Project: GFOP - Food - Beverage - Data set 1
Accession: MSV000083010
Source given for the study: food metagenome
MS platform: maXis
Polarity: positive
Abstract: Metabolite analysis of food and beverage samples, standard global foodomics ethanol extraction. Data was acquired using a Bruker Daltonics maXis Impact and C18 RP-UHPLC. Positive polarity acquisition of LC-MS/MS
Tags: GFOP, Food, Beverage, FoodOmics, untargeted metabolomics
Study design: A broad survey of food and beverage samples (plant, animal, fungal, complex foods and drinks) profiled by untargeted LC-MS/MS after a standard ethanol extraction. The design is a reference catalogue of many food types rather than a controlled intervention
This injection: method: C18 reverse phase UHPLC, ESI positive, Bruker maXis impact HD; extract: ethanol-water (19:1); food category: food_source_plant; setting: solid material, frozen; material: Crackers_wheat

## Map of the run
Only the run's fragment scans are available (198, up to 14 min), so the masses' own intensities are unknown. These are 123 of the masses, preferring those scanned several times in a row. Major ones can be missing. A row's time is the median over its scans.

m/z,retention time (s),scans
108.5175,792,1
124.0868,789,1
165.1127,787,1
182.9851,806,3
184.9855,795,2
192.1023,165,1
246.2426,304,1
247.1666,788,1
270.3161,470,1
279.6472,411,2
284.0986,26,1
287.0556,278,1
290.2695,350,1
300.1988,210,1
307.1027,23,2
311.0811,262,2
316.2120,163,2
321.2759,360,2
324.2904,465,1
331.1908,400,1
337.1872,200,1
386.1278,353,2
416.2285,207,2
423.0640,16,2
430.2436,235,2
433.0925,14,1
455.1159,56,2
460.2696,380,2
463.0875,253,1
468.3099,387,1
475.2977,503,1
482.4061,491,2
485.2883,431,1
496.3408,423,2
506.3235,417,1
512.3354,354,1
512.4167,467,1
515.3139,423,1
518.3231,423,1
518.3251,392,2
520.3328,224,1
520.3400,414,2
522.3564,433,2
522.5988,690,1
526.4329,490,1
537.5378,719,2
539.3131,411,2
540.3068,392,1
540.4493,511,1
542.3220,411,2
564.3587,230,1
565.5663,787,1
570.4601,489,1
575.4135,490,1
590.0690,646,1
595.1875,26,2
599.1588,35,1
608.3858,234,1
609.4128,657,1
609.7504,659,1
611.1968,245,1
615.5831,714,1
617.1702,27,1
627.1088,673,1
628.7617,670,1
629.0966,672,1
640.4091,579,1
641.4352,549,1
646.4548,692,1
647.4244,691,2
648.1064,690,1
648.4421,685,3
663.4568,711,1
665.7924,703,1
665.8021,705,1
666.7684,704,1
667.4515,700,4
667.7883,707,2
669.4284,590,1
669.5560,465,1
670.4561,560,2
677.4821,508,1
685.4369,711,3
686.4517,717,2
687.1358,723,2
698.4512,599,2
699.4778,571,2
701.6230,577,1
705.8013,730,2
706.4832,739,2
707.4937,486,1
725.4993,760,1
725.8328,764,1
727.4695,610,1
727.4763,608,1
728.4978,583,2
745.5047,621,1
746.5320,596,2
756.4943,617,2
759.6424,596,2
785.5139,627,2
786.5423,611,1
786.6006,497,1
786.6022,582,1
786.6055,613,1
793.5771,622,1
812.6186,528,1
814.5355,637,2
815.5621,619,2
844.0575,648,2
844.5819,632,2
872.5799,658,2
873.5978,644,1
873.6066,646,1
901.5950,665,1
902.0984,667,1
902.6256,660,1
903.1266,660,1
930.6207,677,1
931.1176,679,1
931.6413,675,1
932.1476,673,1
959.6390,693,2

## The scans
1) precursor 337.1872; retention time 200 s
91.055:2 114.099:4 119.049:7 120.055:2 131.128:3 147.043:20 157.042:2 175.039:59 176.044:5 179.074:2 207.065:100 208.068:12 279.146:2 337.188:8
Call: Tentatively Sinapoylagmatine, COc1cc(C=CC(=O)NCCCCN=C(N)N)cc(OC)c1O (C16H24N4O4, [M+H]+). Class: Cinnamic acids and derivatives.
Chance of each structure for C16H24N4O4 [M+H]+:
  Sinapoylagmatine, COc1cc(C=CC(=O)NCCCCN=C(N)N)cc(OC)c1O 66%
  other 34%
Peaks:
  m/z 119.049 C8H7O+
  m/z 147.043 C7H5N3O+•
  m/z 175.039 C10H7O3+ loss of C6H18N4O
  m/z 207.065 C11H11O4+ loss of C5H14N4
  m/z 337.188 C16H25N4O4+ (precursor)

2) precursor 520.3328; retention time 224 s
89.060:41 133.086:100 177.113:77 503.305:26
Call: Best structure, with high confidence: undecaethylene glycol, OCCOCCOCCOCCOCCOCCOCCOCCOCCOCCOCCO (C22H46O12, [M+NH4]+). Class: Organooxygen compounds.
Chance of each structure for C22H46O12 [M+NH4]+:
  undecaethylene glycol, OCCOCCOCCOCCOCCOCCOCCOCCOCCOCCOCCO 96%
  other 4%
Peaks:
  m/z 89.060 C4H9O2+ from *CCOCCO
  m/z 133.086 C6H13O3+ from *CCOCCOCCO
  m/z 177.113 C8H17O4+ from *CCOCCOCCOCCO
  m/z 503.305 C22H47O12+ loss of NH3

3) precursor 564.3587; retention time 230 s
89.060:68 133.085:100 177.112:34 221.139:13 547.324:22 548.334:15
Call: Best structure, with high confidence: dodecaethylene glycol, OCCOCCOCCOCCOCCOCCOCCOCCOCCOCCOCCOCCO (C24H50O13, [M+NH4]+). Class: Organooxygen compounds.
Chance of each structure for C24H50O13 [M+NH4]+:
  dodecaethylene glycol, OCCOCCOCCOCCOCCOCCOCCOCCOCCOCCOCCOCCO 95%
  other 5%
Peaks:
  m/z 89.060 C4H9O2+ from *CCOCCO
  m/z 133.085 C6H13O3+ from *CCOCCOCCO
  m/z 177.112 C8H17O4+ from *CCOCCOCCOCCO
  m/z 221.139 C10H21O5+ from *CCOCCOCCOCCOCCO

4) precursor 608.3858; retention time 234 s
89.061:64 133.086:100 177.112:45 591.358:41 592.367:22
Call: [M+NH4]+ of C26H54O14, probably HO-PEG13-OH, OCCOCCOCCOCCOCCOCCOCCOCCOCCOCCOCCOCCOCCO. Class: Organooxygen compounds.
Chance of each structure for C26H54O14 [M+NH4]+:
  HO-PEG13-OH, OCCOCCOCCOCCOCCOCCOCCOCCOCCOCCOCCOCCOCCO 75%
  other 25%
Peaks:
  m/z 133.086 C6H13O3+ from *CCOCCOCCO
  m/z 177.112 C8H17O4+ from *CCOCCOCCOCCO
  m/z 591.358 C26H55O14+ loss of NH3

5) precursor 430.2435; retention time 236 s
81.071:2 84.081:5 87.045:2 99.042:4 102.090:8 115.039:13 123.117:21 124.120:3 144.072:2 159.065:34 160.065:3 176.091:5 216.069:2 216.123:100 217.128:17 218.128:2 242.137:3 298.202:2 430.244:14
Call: [M+H]+ of C21H35NO8, probably COC(=O)CCC(=O)OCCN1C(C)(C)CC(OC(=O)CCC(=O)OC)CC1(C)C. Class: Carboxylic acids and derivatives.
Chance of each structure for C21H35NO8 [M+H]+:
  COC(=O)CCC(=O)OCCN1C(C)(C)CC(OC(=O)CCC(=O)OC)CC1(C)C 78%
  other 22%
Peaks:
  m/z 84.081 C5H10N+ tetrahydropyridinium (piperidine type)
  m/z 115.039 C5H7O3+ from *C(=O)CCC(=O)OC
  m/z 123.117 C9H15+
  m/z 159.065 C7H11O4+ from *CCOC(=O)CCC(=O)OC
  m/z 176.091 C7H14NO4+
  m/z 216.123 C10H18NO4+
  m/z 430.244 C21H36NO8+ (precursor)

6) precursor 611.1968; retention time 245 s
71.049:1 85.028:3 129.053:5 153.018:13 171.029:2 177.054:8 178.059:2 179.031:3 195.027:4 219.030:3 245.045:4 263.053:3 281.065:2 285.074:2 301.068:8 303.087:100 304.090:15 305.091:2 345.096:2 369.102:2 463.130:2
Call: Tentatively Hesperidin, COc1ccc(C2CC(=O)c3c(O)cc(OC4OC(COC5OC(C)C(O)C(O)C5O)C(O)C(O)C4O)cc3O2)cc1O or a related isomer (C28H34O15, [M+H]+). Class: Flavonoids.
Peaks:
  m/z 153.018 C7H5O4+
  m/z 177.054 C10H9O3+
  m/z 303.087 C16H15O6+

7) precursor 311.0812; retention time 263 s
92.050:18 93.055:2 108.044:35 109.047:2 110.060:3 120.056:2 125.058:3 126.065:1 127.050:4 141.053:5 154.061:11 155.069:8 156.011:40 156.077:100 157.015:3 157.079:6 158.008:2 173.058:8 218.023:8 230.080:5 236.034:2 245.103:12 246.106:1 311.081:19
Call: [M+H]+ of C12H14N4O4S, probably Sulfadimethoxine, COc1cc(NS(=O)(=O)c2ccc(N)cc2)nc(OC)n1. Class: Benzene and substituted derivatives.
Chance of each structure for C12H14N4O4S [M+H]+:
  Sulfadimethoxine, COc1cc(NS(=O)(=O)c2ccc(N)cc2)nc(OC)n1 79%
  sulphamoprine, COc1cc(OC)nc(NS(=O)(=O)c2ccc(N)cc2)n1 9%
  Sulfadoxine, COc1ncnc(NS(=O)(=O)c2ccc(N)cc2)c1OC 5%
  other 7%
Peaks:
  m/z 92.050 C6H6N+ from *c1ccc(N)cc1
  m/z 108.044 C6H6NO+
  m/z 154.061 C6H8N3O2+ from *Nc1cc(OC)nc(OC)n1
  m/z 156.011 C6H6NO2S+ from *S(=O)(=O)c1ccc(N)cc1
  m/z 156.077 C6H10N3O2+ from *Nc1cc(OC)nc(OC)n1
  m/z 218.023 C6H8N3O4S+ from *S(=O)(=O)Nc1cc(OC)nc(OC)n1
  m/z 245.103 C12H13N4O2+ loss of H2O2S
  m/z 311.081 C12H15N4O4S+ (precursor)

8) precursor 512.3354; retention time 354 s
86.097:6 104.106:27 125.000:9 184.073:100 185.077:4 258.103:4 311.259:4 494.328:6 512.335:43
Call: A weak lead: LPC 16:0;O, C24H50NO8P, [M+H]+.
Peaks:
  m/z 86.097 C5H12N+
  m/z 125.000 C2H6O4P+
  m/z 184.073 C5H15NO4P+
  m/z 311.259 C19H35O3+
  m/z 512.335 C24H51NO8P+ (precursor)

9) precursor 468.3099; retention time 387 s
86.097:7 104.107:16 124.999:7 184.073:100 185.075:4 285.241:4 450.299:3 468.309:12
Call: Level 3: LPC 14:0 | C22H46NO7P | [M+H]+.
Peaks:
  m/z 86.097 C5H12N+
  m/z 104.107 C5H14NO+
  m/z 124.999 C2H6O4P+
  m/z 184.073 C5H15NO4P+
  m/z 468.309 C22H47NO7P+ (precursor)

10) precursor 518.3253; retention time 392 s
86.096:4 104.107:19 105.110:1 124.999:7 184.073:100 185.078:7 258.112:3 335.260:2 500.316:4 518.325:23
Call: Level 3: LPC 18:3 | C26H48NO7P | [M+H]+. Double-bond position and branching are not determined.
Peaks:
  m/z 104.107 C5H14NO+
  m/z 124.999 C2H6O4P+
  m/z 184.073 C5H15NO4P+
  m/z 518.325 C26H49NO7P+ (precursor)

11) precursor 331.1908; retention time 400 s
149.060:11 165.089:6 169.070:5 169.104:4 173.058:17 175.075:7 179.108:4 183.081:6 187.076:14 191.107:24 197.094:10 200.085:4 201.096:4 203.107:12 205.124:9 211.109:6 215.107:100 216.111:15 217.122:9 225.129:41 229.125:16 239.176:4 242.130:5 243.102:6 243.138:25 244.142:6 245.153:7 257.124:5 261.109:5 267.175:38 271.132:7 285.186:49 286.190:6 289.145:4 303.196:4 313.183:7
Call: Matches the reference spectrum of carnosol. Formula C20H26O4, ion [M+H]+, structure CC(C)c1cc2c(c(O)c1O)C13CCCC(C)(C)C1CC2OC3=O. Stereochemistry is not determined. Belongs to Lipids and lipid-like molecules / Prenol lipids.
Peaks:
  m/z 149.060 C9H9O2+ loss of C11H18O2
  m/z 175.075 C11H11O2+ loss of C9H16O2
  m/z 191.107 C12H15O2+ loss of C8H12O2
  m/z 203.107 C13H15O2+ loss of C7H12O2
  m/z 215.107 C14H15O2+ loss of C6H12O2
  m/z 217.122 C14H17O2+ loss of C6H10O2
  m/z 243.102 C15H15O3+ loss of C5H12O
  m/z 243.138 C16H19O2+ loss of C4H8O2
  m/z 245.153 C16H21O2+ loss of C4H6O2
  m/z 267.175 C19H23O+ loss of CH2O2 + H2O
  m/z 271.132 C17H19O3+ loss of C3H8O
  m/z 285.186 C19H25O2+ loss of CH2O2
  m/z 289.145 C17H21O4+ loss of C3H6
  m/z 303.196 C19H27O3+ loss of CO

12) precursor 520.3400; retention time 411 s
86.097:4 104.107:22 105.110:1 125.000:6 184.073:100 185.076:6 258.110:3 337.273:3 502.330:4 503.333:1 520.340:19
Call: Lipid: LPC 18:2 (C26H50NO7P, [M+H]+).
Peaks:
  m/z 86.097 C5H12N+
  m/z 104.107 C5H14NO+
  m/z 125.000 C2H6O4P+
  m/z 184.073 C5H15NO4P+
  m/z 502.330 C26H49NO6P+ loss of H2O
  m/z 520.340 C26H51NO7P+ (precursor)

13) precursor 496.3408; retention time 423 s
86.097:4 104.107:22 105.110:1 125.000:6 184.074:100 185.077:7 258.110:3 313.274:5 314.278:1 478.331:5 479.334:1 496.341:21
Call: lysophosphatidylcholine; LPC 16:0; C24H50NO7P; [M+H]+. Branching and the place of the chain on the backbone are not determined.
Peaks:
  m/z 104.107 C5H14NO+
  m/z 125.000 C2H6O4P+
  m/z 184.074 C5H15NO4P+
  m/z 313.274 C19H37O3+ loss of C5H14NO4P
  m/z 478.331 C24H49NO6P+ loss of H2O
  m/z 496.341 C24H51NO7P+ (precursor)

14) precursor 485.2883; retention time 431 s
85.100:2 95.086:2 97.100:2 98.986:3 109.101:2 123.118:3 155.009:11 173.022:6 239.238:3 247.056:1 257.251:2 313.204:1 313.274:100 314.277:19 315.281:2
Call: LPG 16:0, C22H45O9P, [M+H]+ (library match). Belongs to lysophosphatidylglycerol.
Peaks:
  m/z 109.101 C8H13+
  m/z 173.022 C3H10O6P+
  m/z 239.238 C16H31O+
  m/z 313.274 C19H37O3+ loss of C3H9O6P

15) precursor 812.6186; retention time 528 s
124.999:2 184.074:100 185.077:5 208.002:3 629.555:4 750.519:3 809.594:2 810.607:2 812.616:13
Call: [M+H]+ of PC 38:3, C46H86NO8P (rule-based lipid annotation).
Peaks:
  m/z 184.074 C5H15NO4P+
  m/z 812.616 C46H87NO8P+ (precursor)

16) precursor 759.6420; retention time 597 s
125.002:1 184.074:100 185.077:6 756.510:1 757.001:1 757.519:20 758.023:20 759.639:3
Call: [M+H]+ of SM 38:1;O2, C43H87N2O6P (rule-based lipid annotation). Sum composition; the individual chains are not resolved.
Peaks:
  m/z 184.074 C5H15NO4P+
  m/z 759.639 C43H88N2O6P+ (precursor)

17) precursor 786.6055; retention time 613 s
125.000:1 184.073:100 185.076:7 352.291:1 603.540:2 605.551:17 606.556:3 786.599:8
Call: [M+H]+ of PC 36:2, C44H84NO8P (rule-based lipid annotation). Only the total of carbons and double bonds is known.
Peaks:
  m/z 184.073 C5H15NO4P+
  m/z 605.551 C39H73O4+ loss of C5H12NO4P
  m/z 786.599 C44H85NO8P+ (precursor)

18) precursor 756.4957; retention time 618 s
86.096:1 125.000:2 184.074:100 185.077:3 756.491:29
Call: A weak lead: PC 36:8, C44H72NO8P, [M+H-H2O]+. This scan alone may not settle the call.
Peaks:
  m/z 184.074 C5H15NO4P+
  m/z 756.491 C44H71NO7P+ (precursor)

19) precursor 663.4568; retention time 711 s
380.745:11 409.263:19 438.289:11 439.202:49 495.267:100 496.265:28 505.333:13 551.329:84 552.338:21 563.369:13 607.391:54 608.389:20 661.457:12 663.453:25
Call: [M+H]+ of C42H63O4P. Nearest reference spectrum Tris(2,4-di-tert-butylphenyl)phosphate, CC(C)(C)c1ccc(OP(=O)(Oc2ccc(C(C)(C)C)cc2C(C)(C)C)Oc2ccc(C(C)(C)C)cc2C(C)(C)C)c(C(C)(C)C)c1; the fit is partial, so an isomer is as likely. Belongs to Organic phosphoric acids and derivatives.
Peaks:
  m/z 439.202 C26H32O4P+
  m/z 495.267 C30H40O4P+ loss of C12H24
  m/z 551.329 C34H48O4P+ loss of C8H16
  m/z 552.338 C34H49O4P+•
  m/z 607.391 C38H56O4P+ loss of C4H8
  m/z 663.453 C42H64O4P+ (precursor)

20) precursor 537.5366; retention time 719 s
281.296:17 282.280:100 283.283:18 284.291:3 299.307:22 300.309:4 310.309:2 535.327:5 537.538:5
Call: Tentatively N-[2-(hexadecanoylamino)ethyl]hexadecanamide, CCCCCCCCCCCCCCCC(=O)NCCNC(=O)CCCCCCCCCCCCCCC or a related isomer (C34H68N2O2, [M+H]+). Class: Fatty Acyls.
Peaks:
  m/z 281.296 C18H37N2+
  m/z 282.280 C18H36NO+
  m/z 299.307 C18H39N2O+
  m/z 537.538 C34H69N2O2+ (precursor)

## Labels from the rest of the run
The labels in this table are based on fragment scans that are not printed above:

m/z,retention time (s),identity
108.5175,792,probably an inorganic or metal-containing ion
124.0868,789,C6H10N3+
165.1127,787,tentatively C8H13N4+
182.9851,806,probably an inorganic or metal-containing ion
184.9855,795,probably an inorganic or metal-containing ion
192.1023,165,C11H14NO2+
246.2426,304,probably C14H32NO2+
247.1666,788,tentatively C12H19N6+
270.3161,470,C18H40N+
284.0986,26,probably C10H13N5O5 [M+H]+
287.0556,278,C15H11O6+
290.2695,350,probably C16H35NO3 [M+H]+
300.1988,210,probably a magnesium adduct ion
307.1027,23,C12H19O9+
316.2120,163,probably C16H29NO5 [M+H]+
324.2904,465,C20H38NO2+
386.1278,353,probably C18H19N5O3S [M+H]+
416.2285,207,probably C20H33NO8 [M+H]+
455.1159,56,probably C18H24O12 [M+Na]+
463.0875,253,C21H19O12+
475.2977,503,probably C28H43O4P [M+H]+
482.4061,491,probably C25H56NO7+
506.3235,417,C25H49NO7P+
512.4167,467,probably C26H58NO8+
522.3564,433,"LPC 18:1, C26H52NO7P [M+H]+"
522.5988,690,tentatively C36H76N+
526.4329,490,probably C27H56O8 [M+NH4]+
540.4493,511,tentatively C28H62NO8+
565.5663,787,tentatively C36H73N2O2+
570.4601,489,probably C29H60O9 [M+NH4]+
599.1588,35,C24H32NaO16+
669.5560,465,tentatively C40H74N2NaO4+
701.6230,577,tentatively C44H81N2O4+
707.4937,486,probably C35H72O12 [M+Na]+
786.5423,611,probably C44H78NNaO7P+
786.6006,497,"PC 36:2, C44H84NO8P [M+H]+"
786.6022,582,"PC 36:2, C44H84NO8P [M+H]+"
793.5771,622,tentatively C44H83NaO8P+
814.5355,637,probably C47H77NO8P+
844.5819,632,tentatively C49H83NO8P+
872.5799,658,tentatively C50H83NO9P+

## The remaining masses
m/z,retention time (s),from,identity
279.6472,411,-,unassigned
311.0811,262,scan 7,"likely Sulfadimethoxine, C12H14N4O4S [M+H]+, often an added standard"
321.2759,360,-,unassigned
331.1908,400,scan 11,"putatively carnosol, C20H26O4 [M+H]+"
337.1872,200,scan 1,"tentatively Sinapoylagmatine, C16H24N4O4 [M+H]+"
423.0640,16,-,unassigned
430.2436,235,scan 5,"likely COC(=O)CCC(=O)OCCN1C(C)(C)CC(OC(=O)CCC(=O)OC)CC1(C)C, C21H35NO8 [M+H]+, usually a lab contaminant"
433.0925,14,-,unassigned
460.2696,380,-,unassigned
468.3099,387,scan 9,"LPC 14:0, C22H46NO7P [M+H]+"
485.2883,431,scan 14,"putatively LPG 16:0, C22H45O9P [M+H]+"
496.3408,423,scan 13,"LPC 16:0, C24H50NO7P [M+H]+"
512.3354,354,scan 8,"tentatively LPC 16:0;O, C24H50NO8P [M+H]+"
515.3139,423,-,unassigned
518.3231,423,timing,probably [M+Na]+ of the molecule that gives 496.3408 (LPC 16:0)
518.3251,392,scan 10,"LPC 18:3, C26H48NO7P [M+H]+"
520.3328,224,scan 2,"undecaethylene glycol, C22H46O12 [M+NH4]+, usually a lab contaminant"
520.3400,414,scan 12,"LPC 18:2, C26H50NO7P [M+H]+"
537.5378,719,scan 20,"tentatively N-[2-(hexadecanoylamino)ethyl]hexadecanamide or an isomer, C34H68N2O2 [M+H]+, usually a lab contaminant"
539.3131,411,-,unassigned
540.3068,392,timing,probably [M+Na]+ of the molecule that gives 518.3251 (LPC 18:3)
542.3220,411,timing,probably [M+Na]+ of the molecule that gives 520.3400 (LPC 18:2)
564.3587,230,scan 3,"dodecaethylene glycol, C24H50O13 [M+NH4]+, usually a lab contaminant"
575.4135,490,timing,probably [M+Na]+ of the molecule that gives 570.4601 (C29H60O9)
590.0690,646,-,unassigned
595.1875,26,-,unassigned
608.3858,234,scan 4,"likely HO-PEG13-OH, C26H54O14 [M+NH4]+, usually a lab contaminant"
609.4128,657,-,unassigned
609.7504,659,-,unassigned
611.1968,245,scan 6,"tentatively Hesperidin or an isomer, C28H34O15 [M+H]+"
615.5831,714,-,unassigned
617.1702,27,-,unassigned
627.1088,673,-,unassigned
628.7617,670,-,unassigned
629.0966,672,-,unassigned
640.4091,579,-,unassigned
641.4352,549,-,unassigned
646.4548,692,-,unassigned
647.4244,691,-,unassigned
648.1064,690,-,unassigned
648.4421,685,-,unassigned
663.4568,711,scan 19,"tentatively Tris(2,4-di-tert-butylphenyl)phosphate or an isomer, C42H63O4P [M+H]+, usually a lab contaminant"
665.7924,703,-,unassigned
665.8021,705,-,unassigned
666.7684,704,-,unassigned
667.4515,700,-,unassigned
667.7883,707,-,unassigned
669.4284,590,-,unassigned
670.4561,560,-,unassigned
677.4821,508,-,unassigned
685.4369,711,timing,"probably [M+Na]+ of the molecule that gives 663.4568 (tentatively Tris(2,4-di-tert-butylphenyl)phosphate or an isomer), usually a lab contaminant"
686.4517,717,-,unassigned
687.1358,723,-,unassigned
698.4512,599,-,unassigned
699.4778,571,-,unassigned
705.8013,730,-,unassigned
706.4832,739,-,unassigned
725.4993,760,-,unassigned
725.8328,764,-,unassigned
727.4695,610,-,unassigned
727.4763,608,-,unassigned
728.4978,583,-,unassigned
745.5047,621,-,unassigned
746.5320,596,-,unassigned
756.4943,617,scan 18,"tentatively PC 36:8, C44H72NO8P [M+H-H2O]+"
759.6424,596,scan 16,"SM 38:1;O2, C43H87N2O6P [M+H]+"
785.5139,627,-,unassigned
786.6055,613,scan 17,"PC 36:2, C44H84NO8P [M+H]+"
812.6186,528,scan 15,"PC 38:3, C46H86NO8P [M+H]+"
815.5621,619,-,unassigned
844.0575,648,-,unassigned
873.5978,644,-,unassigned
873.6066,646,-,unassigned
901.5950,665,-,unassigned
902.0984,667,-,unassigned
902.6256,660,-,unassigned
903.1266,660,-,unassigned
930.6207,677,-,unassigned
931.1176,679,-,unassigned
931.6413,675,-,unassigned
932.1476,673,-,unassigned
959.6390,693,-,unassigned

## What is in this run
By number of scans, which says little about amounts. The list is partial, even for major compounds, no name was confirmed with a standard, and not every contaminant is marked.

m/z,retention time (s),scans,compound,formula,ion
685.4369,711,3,"tentatively Tris(2,4-di-tert-butylphenyl)phosphate or an isomer, usually a lab contaminant",C42H63O4P,probably [M+Na]+
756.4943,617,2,tentatively PC 36:8,C44H72NO8P,[M+H-H2O]+
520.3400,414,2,LPC 18:2,C26H50NO7P,[M+H]+
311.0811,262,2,"likely Sulfadimethoxine, often an added standard",C12H14N4O4S,[M+H]+
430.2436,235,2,"likely COC(=O)CCC(=O)OCCN1C(C)(C)CC(OC(=O)CCC(=O)OC)CC1(C)C, usually a lab contaminant",C21H35NO8,[M+H]+
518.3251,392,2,LPC 18:3,C26H48NO7P,[M+H]+
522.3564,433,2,LPC 18:1,C26H52NO7P,[M+H]+
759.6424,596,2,SM 38:1;O2,C43H87N2O6P,[M+H]+
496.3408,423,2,LPC 16:0,C24H50NO7P,[M+H]+
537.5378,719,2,"tentatively N-[2-(hexadecanoylamino)ethyl]hexadecanamide or an isomer, usually a lab contaminant",C34H68N2O2,[M+H]+
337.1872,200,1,tentatively Sinapoylagmatine,C16H24N4O4,[M+H]+
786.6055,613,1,PC 36:2,C44H84NO8P,[M+H]+
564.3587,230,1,"dodecaethylene glycol, usually a lab contaminant",C24H50O13,[M+NH4]+
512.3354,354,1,tentatively LPC 16:0;O,C24H50NO8P,[M+H]+
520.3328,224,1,"undecaethylene glycol, usually a lab contaminant",C22H46O12,[M+NH4]+
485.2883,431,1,putatively LPG 16:0,C22H45O9P,[M+H]+
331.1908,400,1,putatively carnosol,C20H26O4,[M+H]+
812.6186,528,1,PC 38:3,C46H86NO8P,[M+H]+
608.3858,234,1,"likely HO-PEG13-OH, usually a lab contaminant",C26H54O14,[M+NH4]+
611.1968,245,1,tentatively Hesperidin or an isomer,C28H34O15,[M+H]+
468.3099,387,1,LPC 14:0,C22H46NO7P,[M+H]+